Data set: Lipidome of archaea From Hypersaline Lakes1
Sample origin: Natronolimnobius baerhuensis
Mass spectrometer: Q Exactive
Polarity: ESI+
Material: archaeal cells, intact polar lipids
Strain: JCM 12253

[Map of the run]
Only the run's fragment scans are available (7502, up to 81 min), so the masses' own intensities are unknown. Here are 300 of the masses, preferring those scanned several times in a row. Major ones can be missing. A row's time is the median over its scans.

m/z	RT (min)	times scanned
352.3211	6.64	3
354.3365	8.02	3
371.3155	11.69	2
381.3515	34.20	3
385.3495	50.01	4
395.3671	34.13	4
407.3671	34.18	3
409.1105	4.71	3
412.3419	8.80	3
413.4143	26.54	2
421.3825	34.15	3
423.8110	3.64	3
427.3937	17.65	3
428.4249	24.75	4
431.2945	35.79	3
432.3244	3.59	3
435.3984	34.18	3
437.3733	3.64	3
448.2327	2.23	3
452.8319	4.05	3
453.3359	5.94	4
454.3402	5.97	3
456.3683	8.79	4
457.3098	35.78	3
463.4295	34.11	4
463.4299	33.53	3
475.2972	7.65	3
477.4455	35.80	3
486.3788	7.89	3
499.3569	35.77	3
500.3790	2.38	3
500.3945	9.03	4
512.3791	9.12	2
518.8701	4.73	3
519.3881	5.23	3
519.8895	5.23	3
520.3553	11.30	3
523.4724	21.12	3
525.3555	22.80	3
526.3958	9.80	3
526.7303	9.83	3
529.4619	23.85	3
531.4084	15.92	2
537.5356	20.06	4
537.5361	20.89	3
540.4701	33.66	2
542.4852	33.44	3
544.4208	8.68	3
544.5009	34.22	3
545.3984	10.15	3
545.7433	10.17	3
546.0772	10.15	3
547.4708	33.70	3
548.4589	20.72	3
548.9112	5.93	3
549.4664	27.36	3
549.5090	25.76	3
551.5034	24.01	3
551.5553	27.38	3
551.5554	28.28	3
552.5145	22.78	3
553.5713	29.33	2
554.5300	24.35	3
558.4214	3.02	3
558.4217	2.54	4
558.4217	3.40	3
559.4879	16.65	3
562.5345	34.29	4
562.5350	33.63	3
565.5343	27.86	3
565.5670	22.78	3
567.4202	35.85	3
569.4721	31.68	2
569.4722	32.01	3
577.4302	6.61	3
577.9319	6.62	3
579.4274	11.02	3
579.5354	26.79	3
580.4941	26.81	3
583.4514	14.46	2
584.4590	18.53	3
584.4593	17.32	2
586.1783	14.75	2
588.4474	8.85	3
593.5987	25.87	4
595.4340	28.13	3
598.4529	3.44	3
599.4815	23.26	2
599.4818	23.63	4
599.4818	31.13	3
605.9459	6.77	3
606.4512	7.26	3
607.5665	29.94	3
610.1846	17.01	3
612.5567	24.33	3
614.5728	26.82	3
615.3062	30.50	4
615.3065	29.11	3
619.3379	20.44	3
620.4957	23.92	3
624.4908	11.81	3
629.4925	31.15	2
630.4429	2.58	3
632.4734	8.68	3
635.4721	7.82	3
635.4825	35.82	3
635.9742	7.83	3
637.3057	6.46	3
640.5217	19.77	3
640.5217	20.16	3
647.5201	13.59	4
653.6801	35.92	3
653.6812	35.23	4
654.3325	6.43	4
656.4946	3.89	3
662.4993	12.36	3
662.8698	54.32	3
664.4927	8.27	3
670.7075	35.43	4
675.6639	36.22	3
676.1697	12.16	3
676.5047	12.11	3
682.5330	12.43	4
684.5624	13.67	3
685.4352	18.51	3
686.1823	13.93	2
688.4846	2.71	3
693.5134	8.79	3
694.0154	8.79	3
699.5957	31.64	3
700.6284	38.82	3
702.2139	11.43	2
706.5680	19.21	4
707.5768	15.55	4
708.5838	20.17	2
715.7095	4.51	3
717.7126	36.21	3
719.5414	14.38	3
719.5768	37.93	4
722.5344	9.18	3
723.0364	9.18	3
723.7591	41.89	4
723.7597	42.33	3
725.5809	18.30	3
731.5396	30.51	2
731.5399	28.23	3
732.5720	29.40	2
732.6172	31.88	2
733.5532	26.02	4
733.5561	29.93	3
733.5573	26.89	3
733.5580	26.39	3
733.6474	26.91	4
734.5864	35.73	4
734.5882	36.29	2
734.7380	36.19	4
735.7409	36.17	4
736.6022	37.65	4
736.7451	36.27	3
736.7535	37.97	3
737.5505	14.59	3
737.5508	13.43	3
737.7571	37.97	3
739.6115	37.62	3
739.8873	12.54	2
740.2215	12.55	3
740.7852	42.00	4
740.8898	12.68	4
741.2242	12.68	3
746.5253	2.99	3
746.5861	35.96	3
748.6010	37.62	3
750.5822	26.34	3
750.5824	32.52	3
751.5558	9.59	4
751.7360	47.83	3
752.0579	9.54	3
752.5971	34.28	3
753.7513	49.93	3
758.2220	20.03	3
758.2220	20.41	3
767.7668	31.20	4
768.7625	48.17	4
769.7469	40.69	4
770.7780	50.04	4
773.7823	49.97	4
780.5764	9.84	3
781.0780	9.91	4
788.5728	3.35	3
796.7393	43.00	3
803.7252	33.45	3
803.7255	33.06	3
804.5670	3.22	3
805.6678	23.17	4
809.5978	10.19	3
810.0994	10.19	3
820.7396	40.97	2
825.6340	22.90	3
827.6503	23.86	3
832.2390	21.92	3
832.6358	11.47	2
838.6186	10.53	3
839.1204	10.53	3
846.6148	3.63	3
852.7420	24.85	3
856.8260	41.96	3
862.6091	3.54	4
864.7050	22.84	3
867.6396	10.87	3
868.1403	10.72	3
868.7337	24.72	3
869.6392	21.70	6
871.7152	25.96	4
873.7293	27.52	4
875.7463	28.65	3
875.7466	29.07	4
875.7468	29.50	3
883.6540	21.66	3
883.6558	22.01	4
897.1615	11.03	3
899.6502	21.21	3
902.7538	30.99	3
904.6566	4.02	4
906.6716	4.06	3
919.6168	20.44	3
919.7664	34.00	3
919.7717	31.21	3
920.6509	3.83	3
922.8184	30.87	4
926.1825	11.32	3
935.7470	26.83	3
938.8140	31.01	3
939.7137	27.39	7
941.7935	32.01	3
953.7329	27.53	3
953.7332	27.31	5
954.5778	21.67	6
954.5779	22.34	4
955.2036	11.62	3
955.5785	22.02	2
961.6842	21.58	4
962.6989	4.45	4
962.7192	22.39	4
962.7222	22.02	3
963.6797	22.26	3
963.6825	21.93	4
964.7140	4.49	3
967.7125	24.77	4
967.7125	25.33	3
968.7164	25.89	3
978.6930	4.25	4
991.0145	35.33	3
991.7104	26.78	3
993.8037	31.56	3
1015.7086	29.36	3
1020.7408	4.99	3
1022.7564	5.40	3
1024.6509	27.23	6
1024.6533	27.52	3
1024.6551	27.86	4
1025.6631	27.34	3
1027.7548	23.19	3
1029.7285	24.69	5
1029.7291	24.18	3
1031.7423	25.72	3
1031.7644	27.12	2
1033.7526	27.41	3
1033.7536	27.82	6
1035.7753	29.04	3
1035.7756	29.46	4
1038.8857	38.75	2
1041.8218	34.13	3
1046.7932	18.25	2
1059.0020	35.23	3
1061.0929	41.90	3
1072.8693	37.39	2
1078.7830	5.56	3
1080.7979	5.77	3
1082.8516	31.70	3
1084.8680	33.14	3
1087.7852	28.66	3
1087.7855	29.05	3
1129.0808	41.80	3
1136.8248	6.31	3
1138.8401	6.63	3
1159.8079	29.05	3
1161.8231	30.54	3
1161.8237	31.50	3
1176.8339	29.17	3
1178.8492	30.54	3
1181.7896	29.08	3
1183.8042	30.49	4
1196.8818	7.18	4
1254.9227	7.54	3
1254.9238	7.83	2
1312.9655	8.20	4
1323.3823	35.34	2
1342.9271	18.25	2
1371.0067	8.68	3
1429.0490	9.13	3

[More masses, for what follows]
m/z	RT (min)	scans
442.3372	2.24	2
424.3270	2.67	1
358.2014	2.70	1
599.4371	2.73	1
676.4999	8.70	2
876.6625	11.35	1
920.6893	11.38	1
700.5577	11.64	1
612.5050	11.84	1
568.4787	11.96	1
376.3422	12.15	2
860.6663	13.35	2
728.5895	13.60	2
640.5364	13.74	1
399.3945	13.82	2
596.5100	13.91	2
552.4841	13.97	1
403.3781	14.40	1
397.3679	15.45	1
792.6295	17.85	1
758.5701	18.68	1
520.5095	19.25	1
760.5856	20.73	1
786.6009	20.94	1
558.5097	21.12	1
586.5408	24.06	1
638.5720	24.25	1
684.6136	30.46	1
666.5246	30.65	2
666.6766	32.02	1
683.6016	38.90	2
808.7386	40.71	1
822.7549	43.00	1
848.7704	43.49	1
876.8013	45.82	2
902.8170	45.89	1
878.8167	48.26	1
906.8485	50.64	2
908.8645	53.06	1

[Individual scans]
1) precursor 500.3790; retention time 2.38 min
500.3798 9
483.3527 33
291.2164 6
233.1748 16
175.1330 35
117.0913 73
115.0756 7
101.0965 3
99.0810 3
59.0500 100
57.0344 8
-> Tentatively PPG (8), CC(O)COC(C)COC(C)COC(C)COC(C)COC(C)COC(C)COC(C)CO (C24H50O9, [M+NH4]+). Estimated probability 0.51. Likely class: Organooxygen compounds.
Possible structures for C24H50O9 [M+NH4]+ (probability):
  PPG (8), CC(O)COC(C)COC(C)COC(C)COC(C)COC(C)COC(C)COC(C)CO: 0.51
  CC(O)COC(C)COC(C)COC(C)COCC(C)OCC(C)OCC(C)OCC(C)O: 0.06
  none of these: 0.43
Peak formulas, by exact mass:
  m/z 57.0344 C3H5O+
  m/z 59.0500 C3H7O+
  m/z 115.0756 C6H11O2+
  m/z 117.0913 C6H13O2+
  m/z 175.1330 C9H19O3+
  m/z 233.1748 C12H25O4+
  m/z 500.3798 precursor

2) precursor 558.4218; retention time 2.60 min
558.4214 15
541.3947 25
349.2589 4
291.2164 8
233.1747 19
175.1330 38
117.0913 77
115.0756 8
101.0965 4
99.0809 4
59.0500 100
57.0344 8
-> [M+NH4]+ of C27H56O10, probably PPG (9), CC(O)COC(C)COC(C)COC(C)COC(C)COC(C)COC(C)COC(C)COC(C)CO. Estimated probability 0.87. Likely class: Organooxygen compounds.
Possible structures for C27H56O10 [M+NH4]+ (probability):
  PPG (9), CC(O)COC(C)COC(C)COC(C)COC(C)COC(C)COC(C)COC(C)COC(C)CO: 0.87
  none of these: 0.13
Peak formulas, by exact mass:
  m/z 57.0344 C3H5O+
  m/z 59.0500 C3H7O+
  m/z 99.0809 C6H11O+
  m/z 115.0756 C6H11O2+
  m/z 117.0913 C6H13O2+
  m/z 175.1330 C9H19O3+
  m/z 558.4214 precursor

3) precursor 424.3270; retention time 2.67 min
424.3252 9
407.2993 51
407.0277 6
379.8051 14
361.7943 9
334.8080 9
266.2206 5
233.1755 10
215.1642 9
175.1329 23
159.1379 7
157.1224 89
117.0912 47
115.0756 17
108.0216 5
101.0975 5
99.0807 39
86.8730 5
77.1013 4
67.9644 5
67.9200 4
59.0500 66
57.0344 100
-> Tentatively C=CCOCC(C)OCC(C)OCC(C)OCC(C)OCC(C)OCC(C)O (C21H42O7, [M+NH4]+). Estimated probability 0.57. Likely class: Organooxygen compounds.
Possible structures for C21H42O7 [M+NH4]+ (probability):
  C=CCOCC(C)OCC(C)OCC(C)OCC(C)OCC(C)OCC(C)O: 0.57
  C=CCOC(C)COC(C)COC(C)COC(C)COC(C)COC(C)CO (in silico): 0.03
  none of these: 0.40
Peak formulas, by exact mass:
  m/z 57.0344 C3H5O+
  m/z 59.0500 C3H7O+
  m/z 99.0807 C6H11O+
  m/z 101.0975 C6H13O+
  m/z 115.0756 C6H11O2+
  m/z 117.0912 C6H13O2+
  m/z 157.1224 C9H17O2+
  m/z 159.1379 C9H19O2+
  m/z 175.1329 C9H19O3+
  m/z 215.1642 C12H23O3+
  m/z 233.1755 C12H25O4+
  m/z 424.3252 precursor

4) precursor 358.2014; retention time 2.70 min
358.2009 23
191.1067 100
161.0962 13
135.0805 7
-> [M+NH4]+ of C21H24O4: Bisphenol A diglycidyl ether, CC(C)(c1ccc(OCC2CO2)cc1)c1ccc(OCC2CO2)cc1. Estimated probability 0.90. Likely class: Benzene and substituted derivatives.
Possible structures for C21H24O4 [M+NH4]+ (probability):
  Bisphenol A diglycidyl ether, CC(C)(c1ccc(OCC2CO2)cc1)c1ccc(OCC2CO2)cc1: 0.90
  none of these: 0.10
Peak formulas, by exact mass:
  m/z 135.0805 C9H11O+
  m/z 161.0962 C11H13O+
  m/z 191.1067 C12H15O2+ from *C(C)(C)c1ccc(OCC2CO2)cc1
  m/z 358.2009 precursor

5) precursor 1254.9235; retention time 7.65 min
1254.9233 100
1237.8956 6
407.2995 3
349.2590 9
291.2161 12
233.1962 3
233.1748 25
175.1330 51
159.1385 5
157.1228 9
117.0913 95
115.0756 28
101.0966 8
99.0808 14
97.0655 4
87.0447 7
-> [M+NH4]+ of C63H128O22, probably CC(O)COC(C)COC(C)COC(C)COC(C)COC(C)COC(C)COC(C)COC(C)COC(C)COC(C)COC(C)COC(C)COC(C)COC(C)COC(C)COC(C)COC(C)COC(C)COC(C)COC(C)CO. Estimated probability 0.75.
Possible structures for C63H128O22 [M+NH4]+ (probability):
  CC(O)COC(C)COC(C)COC(C)COC(C)COC(C)COC(C)COC(C)COC(C)COC(C)COC(C)COC(C)COC(C)COC(C)COC(C)COC(C)COC(C)COC(C)COC(C)COC(C)COC(C)CO: 0.75
  none of these: 0.25
Peak formulas, by exact mass:
  m/z 87.0447 C4H7O2+
  m/z 99.0808 C6H11O+
  m/z 101.0966 C6H13O+
  m/z 115.0756 C6H11O2+
  m/z 117.0913 C6H13O2+
  m/z 157.1228 C9H17O2+
  m/z 159.1385 C9H19O2+
  m/z 175.1330 C9H19O3+
  m/z 233.1748 C12H25O4+
  m/z 349.2590 C18H37O6+
  m/z 1254.9233 precursor

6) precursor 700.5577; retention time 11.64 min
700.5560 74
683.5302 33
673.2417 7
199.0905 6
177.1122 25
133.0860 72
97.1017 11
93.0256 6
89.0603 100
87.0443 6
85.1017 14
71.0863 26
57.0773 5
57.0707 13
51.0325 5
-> [M+NH4]+ of C36H74O11; a weak lead is CCCCCCCCCCCCCCCCOCCOCCOCCOCCOCCOCCOCCOCCOCCOCCO or something close to it. Estimated probability 0.50. Likely class: Organooxygen compounds.
Peak formulas, by exact mass:
  m/z 57.0707 C4H9+
  m/z 71.0863 C5H11+
  m/z 85.1017 C6H13+
  m/z 87.0443 C4H7O2+
  m/z 89.0603 C4H9O2+
  m/z 97.1017 C7H13+
  m/z 133.0860 C6H13O3+
  m/z 177.1122 C8H17O4+
  m/z 700.5560 precursor

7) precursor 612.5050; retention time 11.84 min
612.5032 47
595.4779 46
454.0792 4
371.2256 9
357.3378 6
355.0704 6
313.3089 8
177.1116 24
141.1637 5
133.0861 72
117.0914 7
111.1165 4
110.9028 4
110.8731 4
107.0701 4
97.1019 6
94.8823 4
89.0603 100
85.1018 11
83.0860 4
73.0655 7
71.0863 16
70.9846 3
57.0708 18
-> [M+NH4]+ of C32H66O9; a weak lead is CCCCCCCCCCCCCCCCOCCOCCOCCOCCOCCOCCOCCOCCO or something close to it. Estimated probability 0.52. Likely class: Organooxygen compounds.
Peak formulas, by exact mass:
  m/z 57.0708 C4H9+
  m/z 71.0863 C5H11+
  m/z 73.0655 C4H9O+
  m/z 85.1018 C6H13+
  m/z 97.1019 C7H13+
  m/z 111.1165 C8H15+
  m/z 117.0914 C6H13O2+
  m/z 141.1637 C10H21+
  m/z 612.5032 precursor

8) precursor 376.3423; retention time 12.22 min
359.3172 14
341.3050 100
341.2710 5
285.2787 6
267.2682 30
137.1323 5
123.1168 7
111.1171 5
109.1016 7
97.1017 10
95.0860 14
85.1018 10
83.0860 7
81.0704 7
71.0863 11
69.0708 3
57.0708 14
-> Probably MG 18:0, C21H42O4, as [M+NH4]+.

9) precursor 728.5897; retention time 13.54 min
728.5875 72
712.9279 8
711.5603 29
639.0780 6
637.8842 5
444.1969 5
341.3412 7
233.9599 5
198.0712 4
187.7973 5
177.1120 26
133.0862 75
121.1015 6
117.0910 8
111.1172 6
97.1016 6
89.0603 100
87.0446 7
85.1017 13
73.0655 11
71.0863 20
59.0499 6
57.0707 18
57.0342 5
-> [M+NH4]+ of C38H78O11; a weak lead is CCCCCCCCCCCCCCCCCCOCCOCCOCCOCCOCCOCCOCCOCCOCCOCCO or something close to it. Estimated probability 0.53. Likely class: Organooxygen compounds.
Peak formulas, by exact mass:
  m/z 57.0342 C3H5O+
  m/z 57.0707 C4H9+
  m/z 59.0499 C3H7O+
  m/z 71.0863 C5H11+
  m/z 73.0655 C4H9O+
  m/z 85.1017 C6H13+
  m/z 87.0446 C4H7O2+
  m/z 97.1016 C7H13+
  m/z 111.1172 C8H15+
  m/z 117.0910 C6H13O2+
  m/z 121.1015 C9H13+
  m/z 728.5875 precursor

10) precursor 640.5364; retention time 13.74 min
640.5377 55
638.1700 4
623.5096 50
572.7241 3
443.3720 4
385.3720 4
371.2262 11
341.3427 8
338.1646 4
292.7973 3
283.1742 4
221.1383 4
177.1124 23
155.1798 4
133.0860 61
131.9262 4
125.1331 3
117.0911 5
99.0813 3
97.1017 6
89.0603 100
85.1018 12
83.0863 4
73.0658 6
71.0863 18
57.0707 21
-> [M+NH4]+ of C34H70O9; a weak lead is CCCCCCCCCCCCCCCCCCOCCOCCOCCOCCOCCOCCOCCOCCO or something close to it. Estimated probability 0.58. Likely class: Organooxygen compounds.
Peak formulas, by exact mass:
  m/z 57.0707 C4H9+
  m/z 71.0863 C5H11+
  m/z 73.0658 C4H9O+
  m/z 85.1018 C6H13+
  m/z 97.1017 C7H13+
  m/z 117.0911 C6H13O2+
  m/z 341.3427 C22H45O2+
  m/z 623.5096 C34H71O9+
  m/z 640.5377 precursor

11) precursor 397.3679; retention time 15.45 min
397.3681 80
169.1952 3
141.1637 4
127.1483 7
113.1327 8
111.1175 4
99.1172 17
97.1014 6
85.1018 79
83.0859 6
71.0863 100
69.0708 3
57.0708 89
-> A weak lead: MG 22:0, C25H50O4, [M+H-H2O]+. Estimated probability 0.53.
Peak formulas, by exact mass:
  m/z 57.0708 C4H9+
  m/z 71.0863 C5H11+
  m/z 83.0859 C6H11+
  m/z 85.1018 C6H13+
  m/z 97.1014 C7H13+
  m/z 99.1172 C7H15+
  m/z 111.1175 C8H15+
  m/z 113.1327 C8H17+
  m/z 127.1483 C9H19+
  m/z 141.1637 C10H21+
  m/z 397.3681 precursor

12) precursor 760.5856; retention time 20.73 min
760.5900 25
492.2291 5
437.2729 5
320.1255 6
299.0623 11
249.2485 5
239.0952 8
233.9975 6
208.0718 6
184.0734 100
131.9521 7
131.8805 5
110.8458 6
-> Level 3: PC 34:1 | C42H82NO8P | [M+H]+.
Peak formulas, by exact mass:
  m/z 184.0734 C5H15NO4P+
  m/z 760.5900 precursor

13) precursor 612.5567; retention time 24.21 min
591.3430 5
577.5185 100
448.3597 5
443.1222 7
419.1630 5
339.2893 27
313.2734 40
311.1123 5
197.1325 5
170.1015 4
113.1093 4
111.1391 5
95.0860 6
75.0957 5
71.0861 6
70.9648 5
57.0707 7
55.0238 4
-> DG 16:0_18:1, C37H70O5, [M+NH4]+; diacylglycerol by its class-specific fragments. Double-bond positions are not determined.
Peak formulas, by exact mass:
  m/z 57.0707 C4H9+
  m/z 71.0861 C5H11+
  m/z 95.0860 C7H11+
  m/z 197.1325 C15H17+

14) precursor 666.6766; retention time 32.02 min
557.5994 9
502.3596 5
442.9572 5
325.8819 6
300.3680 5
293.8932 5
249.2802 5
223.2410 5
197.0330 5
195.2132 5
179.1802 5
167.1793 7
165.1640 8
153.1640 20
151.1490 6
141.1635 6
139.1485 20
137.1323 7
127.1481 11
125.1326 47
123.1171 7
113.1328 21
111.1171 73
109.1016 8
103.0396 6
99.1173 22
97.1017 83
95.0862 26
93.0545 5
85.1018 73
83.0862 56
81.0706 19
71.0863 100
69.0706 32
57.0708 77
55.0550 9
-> [M+NH4]+ of C43H84O3; a weak lead is CC(=CCOCC(CO)OCC=C(C)CCCC(C)CCCC(C)CCCC(C)C)CCCC(C)CCCC(C)CCCC(C)C or something close to it. Estimated probability 0.50.
Possible structures for C43H84O3 [M+NH4]+ (probability):
  CC(=CCOCC(CO)OCC=C(C)CCCC(C)CCCC(C)CCCC(C)C)CCCC(C)CCCC(C)CCCC(C)C: 0.26
  none of these: 0.74
Peak formulas, by exact mass:
  m/z 55.0550 C4H7+
  m/z 57.0708 C4H9+
  m/z 69.0706 C5H9+
  m/z 71.0863 C5H11+
  m/z 81.0706 C6H9+
  m/z 83.0862 C6H11+
  m/z 85.1018 C6H13+
  m/z 93.0545 C3H9O3+
  m/z 95.0862 C7H11+
  m/z 97.1017 C7H13+
  m/z 99.1173 C7H15+
  m/z 103.0396 C4H7O3+
  m/z 109.1016 C8H13+
  m/z 111.1171 C8H15+
  m/z 113.1328 C8H17+
  m/z 123.1171 C9H15+
  m/z 125.1326 C9H17+
  m/z 127.1481 C9H19+
  m/z 137.1323 C10H17+
  m/z 139.1485 C10H19+
  m/z 141.1635 C10H21+
  m/z 151.1490 C11H19+
  m/z 153.1640 C11H21+
  m/z 165.1640 C12H21+
  m/z 167.1793 C12H23+
  m/z 179.1802 C13H23+

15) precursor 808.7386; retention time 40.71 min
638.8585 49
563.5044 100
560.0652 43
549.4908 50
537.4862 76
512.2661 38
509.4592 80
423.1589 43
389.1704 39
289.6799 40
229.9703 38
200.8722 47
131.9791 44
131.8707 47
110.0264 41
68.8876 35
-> [M+NH4]+ of TG 47:1, C50H94O6 (rule-based lipid annotation). Sum composition; the individual chains are not resolved.
Peak formulas, by exact mass:
  m/z 509.4592 C32H61O4+
  m/z 549.4908 C35H65O4+
  m/z 563.5044 C36H67O4+

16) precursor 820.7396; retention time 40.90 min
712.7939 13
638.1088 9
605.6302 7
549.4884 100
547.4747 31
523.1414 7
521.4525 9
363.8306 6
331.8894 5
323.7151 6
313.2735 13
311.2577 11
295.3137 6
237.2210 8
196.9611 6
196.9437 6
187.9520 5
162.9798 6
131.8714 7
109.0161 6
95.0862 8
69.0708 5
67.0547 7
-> Level 3: TG 48:2 | C51H94O6 | [M+NH4]+. Sum composition; the individual chains are not resolved.
Peak formulas, by exact mass:
  m/z 67.0547 C5H7+
  m/z 69.0708 C5H9+
  m/z 95.0862 C7H11+
  m/z 547.4747 C35H63O4+
  m/z 549.4884 C35H65O4+

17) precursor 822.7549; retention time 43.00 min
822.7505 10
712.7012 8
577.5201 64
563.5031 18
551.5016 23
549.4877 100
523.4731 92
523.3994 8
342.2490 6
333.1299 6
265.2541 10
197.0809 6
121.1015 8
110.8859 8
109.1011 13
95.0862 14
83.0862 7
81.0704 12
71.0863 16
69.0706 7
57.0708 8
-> Lipid: TG 48:1 (C51H96O6, [M+NH4]+).
Peak formulas, by exact mass:
  m/z 57.0708 C4H9+
  m/z 69.0706 C5H9+
  m/z 71.0863 C5H11+
  m/z 81.0704 C6H9+
  m/z 83.0862 C6H11+
  m/z 95.0862 C7H11+
  m/z 109.1011 C8H13+
  m/z 121.1015 C9H13+
  m/z 197.0809 C10H13O4+
  m/z 265.2541 C18H33O+
  m/z 523.4731 C33H63O4+
  m/z 577.5201 C37H69O4+
  m/z 712.7012 C48H90NO2+
  m/z 822.7505 precursor

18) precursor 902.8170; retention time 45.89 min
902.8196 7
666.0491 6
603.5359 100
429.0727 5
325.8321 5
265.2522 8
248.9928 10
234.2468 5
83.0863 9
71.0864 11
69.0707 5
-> Lipid: TG 54:3 (C57H104O6, [M+NH4]+).
Peak formulas, by exact mass:
  m/z 69.0707 C5H9+
  m/z 71.0864 C5H11+
  m/z 83.0863 C6H11+
  m/z 603.5359 C39H71O4+
  m/z 902.8196 precursor

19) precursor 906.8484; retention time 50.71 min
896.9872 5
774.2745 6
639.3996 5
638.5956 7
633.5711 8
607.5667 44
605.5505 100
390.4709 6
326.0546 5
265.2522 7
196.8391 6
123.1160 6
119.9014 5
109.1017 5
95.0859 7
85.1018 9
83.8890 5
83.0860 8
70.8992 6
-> Level 3: TG 54:1 | C57H108O6 | [M+NH4]+.
Peak formulas, by exact mass:
  m/z 83.0860 C6H11+
  m/z 85.1018 C6H13+
  m/z 95.0859 C7H11+
  m/z 109.1017 C8H13+
  m/z 607.5667 C39H75O4+

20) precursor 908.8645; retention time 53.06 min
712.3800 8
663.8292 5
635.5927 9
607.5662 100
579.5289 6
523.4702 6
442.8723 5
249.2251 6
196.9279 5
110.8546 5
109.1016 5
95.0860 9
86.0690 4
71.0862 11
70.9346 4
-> Lipid: TG 54:0 (C57H110O6, [M+NH4]+). Sum composition; the individual chains are not resolved.
Peak formulas, by exact mass:
  m/z 71.0862 C5H11+
  m/z 95.0860 C7H11+
  m/z 109.1016 C8H13+

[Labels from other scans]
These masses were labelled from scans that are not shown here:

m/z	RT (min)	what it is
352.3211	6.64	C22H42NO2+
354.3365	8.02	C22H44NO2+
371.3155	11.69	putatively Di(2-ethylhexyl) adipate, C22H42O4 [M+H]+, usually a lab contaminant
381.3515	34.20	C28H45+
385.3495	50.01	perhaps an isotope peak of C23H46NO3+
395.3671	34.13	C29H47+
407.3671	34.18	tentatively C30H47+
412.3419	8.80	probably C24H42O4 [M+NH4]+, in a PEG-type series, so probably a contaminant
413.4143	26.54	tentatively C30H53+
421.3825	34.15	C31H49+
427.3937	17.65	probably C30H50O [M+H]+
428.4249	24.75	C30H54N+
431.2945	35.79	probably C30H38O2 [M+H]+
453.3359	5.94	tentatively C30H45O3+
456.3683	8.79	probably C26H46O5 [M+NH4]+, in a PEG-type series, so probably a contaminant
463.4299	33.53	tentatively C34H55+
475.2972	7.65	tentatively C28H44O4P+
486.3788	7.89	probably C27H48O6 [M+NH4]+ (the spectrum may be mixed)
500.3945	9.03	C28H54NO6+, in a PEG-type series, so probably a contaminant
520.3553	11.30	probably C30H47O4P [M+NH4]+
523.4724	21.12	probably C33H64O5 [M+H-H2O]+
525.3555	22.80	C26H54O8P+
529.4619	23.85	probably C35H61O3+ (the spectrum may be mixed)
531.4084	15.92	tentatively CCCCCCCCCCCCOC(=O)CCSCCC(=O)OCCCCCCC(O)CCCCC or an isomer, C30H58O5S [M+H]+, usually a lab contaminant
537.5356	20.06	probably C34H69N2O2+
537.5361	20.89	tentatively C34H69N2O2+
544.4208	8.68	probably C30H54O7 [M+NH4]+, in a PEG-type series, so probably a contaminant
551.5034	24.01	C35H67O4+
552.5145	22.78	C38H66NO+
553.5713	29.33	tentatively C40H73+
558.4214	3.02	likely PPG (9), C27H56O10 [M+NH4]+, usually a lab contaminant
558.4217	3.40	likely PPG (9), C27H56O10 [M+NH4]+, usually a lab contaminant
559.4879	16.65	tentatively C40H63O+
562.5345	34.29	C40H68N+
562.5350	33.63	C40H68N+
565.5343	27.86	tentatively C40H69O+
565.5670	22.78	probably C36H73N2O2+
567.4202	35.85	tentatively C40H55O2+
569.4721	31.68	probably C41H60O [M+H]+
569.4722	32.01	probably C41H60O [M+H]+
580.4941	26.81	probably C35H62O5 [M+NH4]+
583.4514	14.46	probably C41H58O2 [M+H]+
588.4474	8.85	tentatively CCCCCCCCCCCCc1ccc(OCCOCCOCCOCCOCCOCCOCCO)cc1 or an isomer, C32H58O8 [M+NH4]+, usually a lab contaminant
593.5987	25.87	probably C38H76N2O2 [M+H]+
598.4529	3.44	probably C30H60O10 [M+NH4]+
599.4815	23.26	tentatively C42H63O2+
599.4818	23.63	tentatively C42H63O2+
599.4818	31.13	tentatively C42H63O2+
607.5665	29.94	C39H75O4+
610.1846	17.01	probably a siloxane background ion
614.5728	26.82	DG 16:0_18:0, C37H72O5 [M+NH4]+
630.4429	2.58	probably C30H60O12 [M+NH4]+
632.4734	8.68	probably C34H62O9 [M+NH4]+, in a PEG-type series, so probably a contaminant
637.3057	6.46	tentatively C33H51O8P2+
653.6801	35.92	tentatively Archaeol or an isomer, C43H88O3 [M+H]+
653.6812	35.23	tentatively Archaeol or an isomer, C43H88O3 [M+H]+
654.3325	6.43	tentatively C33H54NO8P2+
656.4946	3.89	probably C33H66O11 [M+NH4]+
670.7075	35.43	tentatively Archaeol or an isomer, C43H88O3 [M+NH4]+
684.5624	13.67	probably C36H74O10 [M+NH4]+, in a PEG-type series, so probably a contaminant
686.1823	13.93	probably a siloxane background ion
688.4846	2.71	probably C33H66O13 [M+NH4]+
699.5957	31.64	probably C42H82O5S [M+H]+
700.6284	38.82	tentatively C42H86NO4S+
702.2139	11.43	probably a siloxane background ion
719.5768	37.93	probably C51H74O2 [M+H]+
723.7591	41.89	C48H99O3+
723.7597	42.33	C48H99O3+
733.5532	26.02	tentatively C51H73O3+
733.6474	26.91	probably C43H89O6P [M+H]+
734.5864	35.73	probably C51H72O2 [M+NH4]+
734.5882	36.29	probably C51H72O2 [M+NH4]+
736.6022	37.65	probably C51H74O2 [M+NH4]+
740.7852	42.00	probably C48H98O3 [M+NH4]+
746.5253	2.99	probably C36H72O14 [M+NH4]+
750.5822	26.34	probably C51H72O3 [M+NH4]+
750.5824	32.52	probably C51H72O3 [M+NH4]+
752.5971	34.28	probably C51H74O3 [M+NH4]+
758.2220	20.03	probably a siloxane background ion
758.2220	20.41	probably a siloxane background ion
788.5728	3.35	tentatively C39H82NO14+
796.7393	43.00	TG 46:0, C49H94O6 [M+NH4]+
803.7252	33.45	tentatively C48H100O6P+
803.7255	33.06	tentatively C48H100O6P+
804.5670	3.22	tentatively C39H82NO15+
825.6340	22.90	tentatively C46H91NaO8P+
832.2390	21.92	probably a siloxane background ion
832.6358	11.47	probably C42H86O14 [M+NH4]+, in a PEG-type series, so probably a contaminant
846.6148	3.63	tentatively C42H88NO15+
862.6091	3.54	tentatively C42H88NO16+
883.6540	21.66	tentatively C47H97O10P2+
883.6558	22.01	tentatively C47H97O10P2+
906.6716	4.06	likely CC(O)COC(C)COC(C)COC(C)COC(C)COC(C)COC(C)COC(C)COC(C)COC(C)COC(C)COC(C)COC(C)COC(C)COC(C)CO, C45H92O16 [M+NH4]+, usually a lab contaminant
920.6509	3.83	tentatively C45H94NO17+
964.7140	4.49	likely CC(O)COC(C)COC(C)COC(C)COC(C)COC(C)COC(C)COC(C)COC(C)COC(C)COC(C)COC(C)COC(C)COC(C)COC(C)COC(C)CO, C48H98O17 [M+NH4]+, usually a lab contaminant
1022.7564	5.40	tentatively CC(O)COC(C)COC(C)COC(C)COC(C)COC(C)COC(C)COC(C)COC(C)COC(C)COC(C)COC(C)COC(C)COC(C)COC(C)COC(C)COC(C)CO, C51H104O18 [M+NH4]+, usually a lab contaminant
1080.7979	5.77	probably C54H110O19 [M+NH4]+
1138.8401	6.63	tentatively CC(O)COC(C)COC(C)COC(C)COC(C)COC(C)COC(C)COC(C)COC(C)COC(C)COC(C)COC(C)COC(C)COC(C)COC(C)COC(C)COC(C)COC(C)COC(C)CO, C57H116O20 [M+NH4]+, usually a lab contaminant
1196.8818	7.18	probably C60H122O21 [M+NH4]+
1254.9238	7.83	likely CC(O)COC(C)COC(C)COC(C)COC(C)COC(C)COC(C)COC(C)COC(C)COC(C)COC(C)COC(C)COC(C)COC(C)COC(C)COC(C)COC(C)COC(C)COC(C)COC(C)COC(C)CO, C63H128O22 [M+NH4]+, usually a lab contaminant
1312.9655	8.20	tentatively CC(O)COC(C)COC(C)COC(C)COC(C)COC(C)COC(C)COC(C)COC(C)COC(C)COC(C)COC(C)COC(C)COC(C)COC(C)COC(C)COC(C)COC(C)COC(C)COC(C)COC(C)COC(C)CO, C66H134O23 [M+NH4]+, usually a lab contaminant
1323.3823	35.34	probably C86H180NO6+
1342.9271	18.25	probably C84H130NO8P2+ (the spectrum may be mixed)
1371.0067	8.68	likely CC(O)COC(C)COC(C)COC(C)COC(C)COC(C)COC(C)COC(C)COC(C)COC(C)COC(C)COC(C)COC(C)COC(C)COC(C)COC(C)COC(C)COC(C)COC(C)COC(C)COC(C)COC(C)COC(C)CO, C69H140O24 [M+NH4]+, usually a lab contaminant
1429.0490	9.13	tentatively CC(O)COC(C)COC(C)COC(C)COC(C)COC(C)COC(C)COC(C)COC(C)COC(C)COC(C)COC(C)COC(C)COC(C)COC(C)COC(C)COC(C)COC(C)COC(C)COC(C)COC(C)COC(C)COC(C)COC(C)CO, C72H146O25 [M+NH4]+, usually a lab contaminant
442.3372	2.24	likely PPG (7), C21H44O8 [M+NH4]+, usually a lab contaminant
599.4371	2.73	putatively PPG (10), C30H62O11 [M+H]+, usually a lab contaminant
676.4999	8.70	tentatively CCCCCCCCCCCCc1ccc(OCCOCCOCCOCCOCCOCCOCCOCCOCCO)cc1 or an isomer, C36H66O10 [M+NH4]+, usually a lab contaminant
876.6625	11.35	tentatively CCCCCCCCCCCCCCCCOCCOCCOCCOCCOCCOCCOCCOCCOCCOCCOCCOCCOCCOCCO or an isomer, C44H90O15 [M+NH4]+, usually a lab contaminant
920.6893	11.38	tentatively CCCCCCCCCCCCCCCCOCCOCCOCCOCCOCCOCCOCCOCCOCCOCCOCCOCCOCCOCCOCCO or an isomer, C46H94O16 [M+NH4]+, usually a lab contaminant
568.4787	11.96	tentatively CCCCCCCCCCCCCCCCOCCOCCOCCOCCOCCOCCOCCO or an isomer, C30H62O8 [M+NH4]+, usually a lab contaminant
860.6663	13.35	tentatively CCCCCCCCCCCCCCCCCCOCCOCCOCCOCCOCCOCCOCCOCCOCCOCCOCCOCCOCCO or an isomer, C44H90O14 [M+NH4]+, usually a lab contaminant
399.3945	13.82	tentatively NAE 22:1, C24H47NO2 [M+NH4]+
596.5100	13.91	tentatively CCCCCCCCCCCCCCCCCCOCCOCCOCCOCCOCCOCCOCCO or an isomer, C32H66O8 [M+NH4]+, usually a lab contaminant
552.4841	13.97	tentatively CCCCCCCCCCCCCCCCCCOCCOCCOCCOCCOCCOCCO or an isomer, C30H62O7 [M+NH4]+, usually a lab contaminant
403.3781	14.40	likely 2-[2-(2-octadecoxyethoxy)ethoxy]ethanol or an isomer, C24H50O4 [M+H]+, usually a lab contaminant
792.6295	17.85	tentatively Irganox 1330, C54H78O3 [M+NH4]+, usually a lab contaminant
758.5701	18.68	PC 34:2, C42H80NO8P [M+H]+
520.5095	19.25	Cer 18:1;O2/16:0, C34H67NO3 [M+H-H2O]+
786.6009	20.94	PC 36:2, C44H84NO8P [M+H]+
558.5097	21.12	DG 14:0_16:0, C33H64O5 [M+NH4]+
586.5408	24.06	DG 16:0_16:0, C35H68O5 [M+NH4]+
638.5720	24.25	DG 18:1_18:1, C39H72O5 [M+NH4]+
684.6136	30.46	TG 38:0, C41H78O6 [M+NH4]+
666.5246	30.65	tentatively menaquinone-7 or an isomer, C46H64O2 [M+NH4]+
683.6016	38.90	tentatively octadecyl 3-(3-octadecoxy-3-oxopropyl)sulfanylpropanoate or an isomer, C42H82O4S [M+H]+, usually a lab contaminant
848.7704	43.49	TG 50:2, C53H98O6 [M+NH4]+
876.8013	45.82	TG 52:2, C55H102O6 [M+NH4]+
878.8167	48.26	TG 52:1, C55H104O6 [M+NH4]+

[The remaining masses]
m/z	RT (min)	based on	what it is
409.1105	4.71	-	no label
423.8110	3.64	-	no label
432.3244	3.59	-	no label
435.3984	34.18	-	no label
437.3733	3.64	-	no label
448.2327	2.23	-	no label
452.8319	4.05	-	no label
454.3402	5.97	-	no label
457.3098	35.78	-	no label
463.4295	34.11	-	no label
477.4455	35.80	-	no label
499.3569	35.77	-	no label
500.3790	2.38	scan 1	tentatively PPG (8), C24H50O9 [M+NH4]+, usually a lab contaminant
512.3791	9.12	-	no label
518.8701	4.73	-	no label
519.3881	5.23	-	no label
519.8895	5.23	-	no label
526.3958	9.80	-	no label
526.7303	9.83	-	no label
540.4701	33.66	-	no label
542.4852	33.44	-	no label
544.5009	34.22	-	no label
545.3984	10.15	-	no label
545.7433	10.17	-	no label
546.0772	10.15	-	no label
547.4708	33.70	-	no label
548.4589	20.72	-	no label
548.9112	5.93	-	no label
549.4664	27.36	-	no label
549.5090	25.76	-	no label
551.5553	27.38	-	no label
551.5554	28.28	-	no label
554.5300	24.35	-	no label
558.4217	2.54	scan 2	likely PPG (9), C27H56O10 [M+NH4]+, usually a lab contaminant
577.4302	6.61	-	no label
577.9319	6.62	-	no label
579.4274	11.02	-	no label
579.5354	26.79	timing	probably [M+H-H2O]+ of the molecule that gives 614.5728 (DG 16:0_18:0)
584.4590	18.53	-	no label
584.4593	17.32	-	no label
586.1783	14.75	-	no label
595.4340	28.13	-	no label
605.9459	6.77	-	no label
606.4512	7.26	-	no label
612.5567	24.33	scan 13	DG 16:0_18:1, C37H70O5 [M+NH4]+
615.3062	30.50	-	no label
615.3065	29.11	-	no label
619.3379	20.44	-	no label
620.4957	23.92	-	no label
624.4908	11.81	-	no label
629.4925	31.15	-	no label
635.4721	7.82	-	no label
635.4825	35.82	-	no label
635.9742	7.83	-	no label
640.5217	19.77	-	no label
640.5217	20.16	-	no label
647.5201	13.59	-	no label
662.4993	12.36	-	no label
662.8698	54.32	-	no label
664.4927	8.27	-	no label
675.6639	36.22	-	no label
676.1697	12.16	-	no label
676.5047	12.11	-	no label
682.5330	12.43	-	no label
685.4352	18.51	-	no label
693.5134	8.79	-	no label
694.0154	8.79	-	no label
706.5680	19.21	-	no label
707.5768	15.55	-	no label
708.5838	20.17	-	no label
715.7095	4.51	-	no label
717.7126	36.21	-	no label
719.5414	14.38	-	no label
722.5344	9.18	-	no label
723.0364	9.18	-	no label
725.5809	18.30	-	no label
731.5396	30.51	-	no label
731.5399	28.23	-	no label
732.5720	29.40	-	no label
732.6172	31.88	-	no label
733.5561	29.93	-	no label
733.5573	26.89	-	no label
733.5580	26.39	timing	probably [M+H]+ of the molecule that gives 750.5822 (C51H72O3)
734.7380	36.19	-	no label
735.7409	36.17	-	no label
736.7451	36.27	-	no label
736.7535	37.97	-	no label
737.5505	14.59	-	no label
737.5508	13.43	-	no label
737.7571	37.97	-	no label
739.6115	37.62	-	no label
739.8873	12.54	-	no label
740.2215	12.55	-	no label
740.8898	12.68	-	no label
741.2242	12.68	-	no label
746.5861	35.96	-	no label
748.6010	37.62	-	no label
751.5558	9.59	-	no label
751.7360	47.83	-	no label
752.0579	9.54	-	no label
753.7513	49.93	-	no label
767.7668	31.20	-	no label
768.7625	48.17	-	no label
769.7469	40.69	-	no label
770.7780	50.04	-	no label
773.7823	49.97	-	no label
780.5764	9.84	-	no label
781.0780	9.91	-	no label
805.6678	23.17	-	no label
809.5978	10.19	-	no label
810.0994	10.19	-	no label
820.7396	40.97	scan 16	TG 48:2, C51H94O6 [M+NH4]+
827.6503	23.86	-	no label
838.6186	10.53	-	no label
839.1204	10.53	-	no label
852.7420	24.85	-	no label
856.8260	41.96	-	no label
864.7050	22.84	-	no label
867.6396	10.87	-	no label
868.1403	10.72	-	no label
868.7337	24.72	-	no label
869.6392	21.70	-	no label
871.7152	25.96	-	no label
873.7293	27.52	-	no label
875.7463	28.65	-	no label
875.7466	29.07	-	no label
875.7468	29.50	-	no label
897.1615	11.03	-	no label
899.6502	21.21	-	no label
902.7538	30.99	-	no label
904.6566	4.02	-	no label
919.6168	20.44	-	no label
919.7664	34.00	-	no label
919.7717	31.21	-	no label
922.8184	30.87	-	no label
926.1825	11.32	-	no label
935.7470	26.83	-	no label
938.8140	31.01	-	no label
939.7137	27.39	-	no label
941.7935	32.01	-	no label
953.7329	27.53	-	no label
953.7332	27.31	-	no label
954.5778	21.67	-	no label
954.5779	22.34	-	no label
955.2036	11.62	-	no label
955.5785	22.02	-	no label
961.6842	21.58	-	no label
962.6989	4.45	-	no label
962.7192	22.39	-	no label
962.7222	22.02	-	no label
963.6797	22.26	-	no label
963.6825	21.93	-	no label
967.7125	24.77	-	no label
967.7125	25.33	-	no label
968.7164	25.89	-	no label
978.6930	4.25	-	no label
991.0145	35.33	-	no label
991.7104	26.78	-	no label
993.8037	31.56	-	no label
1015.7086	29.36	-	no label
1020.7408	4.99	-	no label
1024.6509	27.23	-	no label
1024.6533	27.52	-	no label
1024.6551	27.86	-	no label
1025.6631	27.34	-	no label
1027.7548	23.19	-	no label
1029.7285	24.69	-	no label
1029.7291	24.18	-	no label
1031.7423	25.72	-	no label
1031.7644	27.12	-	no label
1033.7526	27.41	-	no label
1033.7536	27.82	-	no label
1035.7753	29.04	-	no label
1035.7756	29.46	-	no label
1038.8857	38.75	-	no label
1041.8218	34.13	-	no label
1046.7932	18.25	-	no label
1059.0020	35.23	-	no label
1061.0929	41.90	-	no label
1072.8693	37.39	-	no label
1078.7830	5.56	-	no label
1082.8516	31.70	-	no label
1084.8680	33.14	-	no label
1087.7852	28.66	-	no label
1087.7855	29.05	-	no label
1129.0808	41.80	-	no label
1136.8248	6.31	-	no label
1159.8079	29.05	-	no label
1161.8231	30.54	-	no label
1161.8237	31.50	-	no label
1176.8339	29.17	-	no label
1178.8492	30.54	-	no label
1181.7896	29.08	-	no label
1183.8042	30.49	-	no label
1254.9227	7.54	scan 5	likely CC(O)COC(C)COC(C)COC(C)COC(C)COC(C)COC(C)COC(C)COC(C)COC(C)COC(C)COC(C)COC(C)COC(C)COC(C)COC(C)COC(C)COC(C)COC(C)COC(C)COC(C)CO, C63H128O22 [M+NH4]+, usually a lab contaminant
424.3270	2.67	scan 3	tentatively C=CCOCC(C)OCC(C)OCC(C)OCC(C)OCC(C)OCC(C)O, C21H42O7 [M+NH4]+, usually a lab contaminant
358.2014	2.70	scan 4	Bisphenol A diglycidyl ether, C21H24O4 [M+NH4]+, usually a lab contaminant
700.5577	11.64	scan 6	tentatively CCCCCCCCCCCCCCCCOCCOCCOCCOCCOCCOCCOCCOCCOCCOCCO or an isomer, C36H74O11 [M+NH4]+, usually a lab contaminant
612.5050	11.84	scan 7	tentatively CCCCCCCCCCCCCCCCOCCOCCOCCOCCOCCOCCOCCOCCO or an isomer, C32H66O9 [M+NH4]+, usually a lab contaminant
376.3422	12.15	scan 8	likely MG 18:0, C21H42O4 [M+NH4]+
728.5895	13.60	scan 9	tentatively CCCCCCCCCCCCCCCCCCOCCOCCOCCOCCOCCOCCOCCOCCOCCOCCO or an isomer, C38H78O11 [M+NH4]+, usually a lab contaminant
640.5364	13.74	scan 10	tentatively CCCCCCCCCCCCCCCCCCOCCOCCOCCOCCOCCOCCOCCOCCO or an isomer, C34H70O9 [M+NH4]+, usually a lab contaminant
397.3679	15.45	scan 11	tentatively MG 22:0, C25H50O4 [M+H-H2O]+
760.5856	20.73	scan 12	PC 34:1, C42H82NO8P [M+H]+
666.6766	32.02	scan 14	tentatively CC(=CCOCC(CO)OCC=C(C)CCCC(C)CCCC(C)CCCC(C)C)CCCC(C)CCCC(C)CCCC(C)C or an isomer, C43H84O3 [M+NH4]+
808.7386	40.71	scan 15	TG 47:1, C50H94O6 [M+NH4]+
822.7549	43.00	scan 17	TG 48:1, C51H96O6 [M+NH4]+
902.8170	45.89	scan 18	TG 54:3, C57H104O6 [M+NH4]+
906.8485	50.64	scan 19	TG 54:1, C57H108O6 [M+NH4]+
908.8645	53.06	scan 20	TG 54:0, C57H110O6 [M+NH4]+

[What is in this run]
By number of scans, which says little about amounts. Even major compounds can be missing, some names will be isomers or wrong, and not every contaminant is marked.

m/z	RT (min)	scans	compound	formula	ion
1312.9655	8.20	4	tentatively CC(O)COC(C)COC(C)COC(C)COC(C)COC(C)COC(C)COC(C)COC(C)COC(C)COC(C)COC(C)COC(C)COC(C)COC(C)COC(C)COC(C)COC(C)COC(C)COC(C)COC(C)COC(C)CO, usually a lab contaminant	C66H134O23	[M+NH4]+
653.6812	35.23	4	tentatively Archaeol or an isomer	C43H88O3	[M+H]+
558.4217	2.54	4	likely PPG (9), usually a lab contaminant	C27H56O10	[M+NH4]+
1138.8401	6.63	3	tentatively CC(O)COC(C)COC(C)COC(C)COC(C)COC(C)COC(C)COC(C)COC(C)COC(C)COC(C)COC(C)COC(C)COC(C)COC(C)COC(C)COC(C)COC(C)COC(C)CO, usually a lab contaminant	C57H116O20	[M+NH4]+
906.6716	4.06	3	likely CC(O)COC(C)COC(C)COC(C)COC(C)COC(C)COC(C)COC(C)COC(C)COC(C)COC(C)COC(C)COC(C)COC(C)COC(C)CO, usually a lab contaminant	C45H92O16	[M+NH4]+
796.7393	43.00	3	TG 46:0	C49H94O6	[M+NH4]+
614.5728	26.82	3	DG 16:0_18:0	C37H72O5	[M+NH4]+
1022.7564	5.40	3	tentatively CC(O)COC(C)COC(C)COC(C)COC(C)COC(C)COC(C)COC(C)COC(C)COC(C)COC(C)COC(C)COC(C)COC(C)COC(C)COC(C)COC(C)CO, usually a lab contaminant	C51H104O18	[M+NH4]+
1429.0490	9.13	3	tentatively CC(O)COC(C)COC(C)COC(C)COC(C)COC(C)COC(C)COC(C)COC(C)COC(C)COC(C)COC(C)COC(C)COC(C)COC(C)COC(C)COC(C)COC(C)COC(C)COC(C)COC(C)COC(C)COC(C)COC(C)CO, usually a lab contaminant	C72H146O25	[M+NH4]+
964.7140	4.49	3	likely CC(O)COC(C)COC(C)COC(C)COC(C)COC(C)COC(C)COC(C)COC(C)COC(C)COC(C)COC(C)COC(C)COC(C)COC(C)COC(C)CO, usually a lab contaminant	C48H98O17	[M+NH4]+
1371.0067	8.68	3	likely CC(O)COC(C)COC(C)COC(C)COC(C)COC(C)COC(C)COC(C)COC(C)COC(C)COC(C)COC(C)COC(C)COC(C)COC(C)COC(C)COC(C)COC(C)COC(C)COC(C)COC(C)COC(C)COC(C)CO, usually a lab contaminant	C69H140O24	[M+NH4]+
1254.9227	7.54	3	likely CC(O)COC(C)COC(C)COC(C)COC(C)COC(C)COC(C)COC(C)COC(C)COC(C)COC(C)COC(C)COC(C)COC(C)COC(C)COC(C)COC(C)COC(C)COC(C)COC(C)COC(C)CO, usually a lab contaminant	C63H128O22	[M+NH4]+
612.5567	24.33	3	DG 16:0_18:1	C37H70O5	[M+NH4]+
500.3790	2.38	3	tentatively PPG (8), usually a lab contaminant	C24H50O9	[M+NH4]+
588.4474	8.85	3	tentatively CCCCCCCCCCCCc1ccc(OCCOCCOCCOCCOCCOCCOCCO)cc1 or an isomer, usually a lab contaminant	C32H58O8	[M+NH4]+
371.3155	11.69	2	putatively Di(2-ethylhexyl) adipate, usually a lab contaminant	C22H42O4	[M+H]+
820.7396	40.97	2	TG 48:2	C51H94O6	[M+NH4]+
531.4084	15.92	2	tentatively CCCCCCCCCCCCOC(=O)CCSCCC(=O)OCCCCCCC(O)CCCCC or an isomer, usually a lab contaminant	C30H58O5S	[M+H]+
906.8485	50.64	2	TG 54:1	C57H108O6	[M+NH4]+
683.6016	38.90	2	tentatively octadecyl 3-(3-octadecoxy-3-oxopropyl)sulfanylpropanoate or an isomer, usually a lab contaminant	C42H82O4S	[M+H]+
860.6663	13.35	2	tentatively CCCCCCCCCCCCCCCCCCOCCOCCOCCOCCOCCOCCOCCOCCOCCOCCOCCOCCOCCO or an isomer, usually a lab contaminant	C44H90O14	[M+NH4]+
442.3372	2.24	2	likely PPG (7), usually a lab contaminant	C21H44O8	[M+NH4]+
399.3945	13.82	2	tentatively NAE 22:1	C24H47NO2	[M+NH4]+
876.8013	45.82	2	TG 52:2	C55H102O6	[M+NH4]+
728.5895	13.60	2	tentatively CCCCCCCCCCCCCCCCCCOCCOCCOCCOCCOCCOCCOCCOCCOCCOCCO or an isomer, usually a lab contaminant	C38H78O11	[M+NH4]+
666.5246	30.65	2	tentatively menaquinone-7 or an isomer	C46H64O2	[M+NH4]+
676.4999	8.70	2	tentatively CCCCCCCCCCCCc1ccc(OCCOCCOCCOCCOCCOCCOCCOCCOCCO)cc1 or an isomer, usually a lab contaminant	C36H66O10	[M+NH4]+
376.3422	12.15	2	likely MG 18:0	C21H42O4	[M+NH4]+
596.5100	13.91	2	tentatively CCCCCCCCCCCCCCCCCCOCCOCCOCCOCCOCCOCCOCCO or an isomer, usually a lab contaminant	C32H66O8	[M+NH4]+
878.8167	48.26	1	TG 52:1	C55H104O6	[M+NH4]+
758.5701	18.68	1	PC 34:2	C42H80NO8P	[M+H]+
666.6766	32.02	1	tentatively CC(=CCOCC(CO)OCC=C(C)CCCC(C)CCCC(C)CCCC(C)C)CCCC(C)CCCC(C)CCCC(C)C or an isomer	C43H84O3	[M+NH4]+
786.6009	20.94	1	PC 36:2	C44H84NO8P	[M+H]+
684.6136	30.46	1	TG 38:0	C41H78O6	[M+NH4]+
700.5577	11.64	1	tentatively CCCCCCCCCCCCCCCCOCCOCCOCCOCCOCCOCCOCCOCCOCCOCCO or an isomer, usually a lab contaminant	C36H74O11	[M+NH4]+
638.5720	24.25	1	DG 18:1_18:1	C39H72O5	[M+NH4]+
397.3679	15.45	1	tentatively MG 22:0	C25H50O4	[M+H-H2O]+
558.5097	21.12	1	DG 14:0_16:0	C33H64O5	[M+NH4]+
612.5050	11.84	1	tentatively CCCCCCCCCCCCCCCCOCCOCCOCCOCCOCCOCCOCCOCCO or an isomer, usually a lab contaminant	C32H66O9	[M+NH4]+
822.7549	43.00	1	TG 48:1	C51H96O6	[M+NH4]+
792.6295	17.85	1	tentatively Irganox 1330, usually a lab contaminant	C54H78O3	[M+NH4]+
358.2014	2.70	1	Bisphenol A diglycidyl ether, usually a lab contaminant	C21H24O4	[M+NH4]+
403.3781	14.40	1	likely 2-[2-(2-octadecoxyethoxy)ethoxy]ethanol or an isomer, usually a lab contaminant	C24H50O4	[M+H]+
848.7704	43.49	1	TG 50:2	C53H98O6	[M+NH4]+
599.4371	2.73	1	putatively PPG (10), usually a lab contaminant	C30H62O11	[M+H]+
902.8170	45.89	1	TG 54:3	C57H104O6	[M+NH4]+
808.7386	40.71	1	TG 47:1	C50H94O6	[M+NH4]+
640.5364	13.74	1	tentatively CCCCCCCCCCCCCCCCCCOCCOCCOCCOCCOCCOCCOCCOCCO or an isomer, usually a lab contaminant	C34H70O9	[M+NH4]+
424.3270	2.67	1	tentatively C=CCOCC(C)OCC(C)OCC(C)OCC(C)OCC(C)OCC(C)O, usually a lab contaminant	C21H42O7	[M+NH4]+
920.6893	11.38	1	tentatively CCCCCCCCCCCCCCCCOCCOCCOCCOCCOCCOCCOCCOCCOCCOCCOCCOCCOCCOCCOCCO or an isomer, usually a lab contaminant	C46H94O16	[M+NH4]+
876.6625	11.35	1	tentatively CCCCCCCCCCCCCCCCOCCOCCOCCOCCOCCOCCOCCOCCOCCOCCOCCOCCOCCOCCO or an isomer, usually a lab contaminant	C44H90O15	[M+NH4]+
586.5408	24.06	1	DG 16:0_16:0	C35H68O5	[M+NH4]+
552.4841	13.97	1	tentatively CCCCCCCCCCCCCCCCCCOCCOCCOCCOCCOCCOCCO or an isomer, usually a lab contaminant	C30H62O7	[M+NH4]+
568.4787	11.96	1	tentatively CCCCCCCCCCCCCCCCOCCOCCOCCOCCOCCOCCOCCO or an isomer, usually a lab contaminant	C30H62O8	[M+NH4]+
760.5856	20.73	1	PC 34:1	C42H82NO8P	[M+H]+
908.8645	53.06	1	TG 54:0	C57H110O6	[M+NH4]+
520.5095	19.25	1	Cer 18:1;O2/16:0	C34H67NO3	[M+H-H2O]+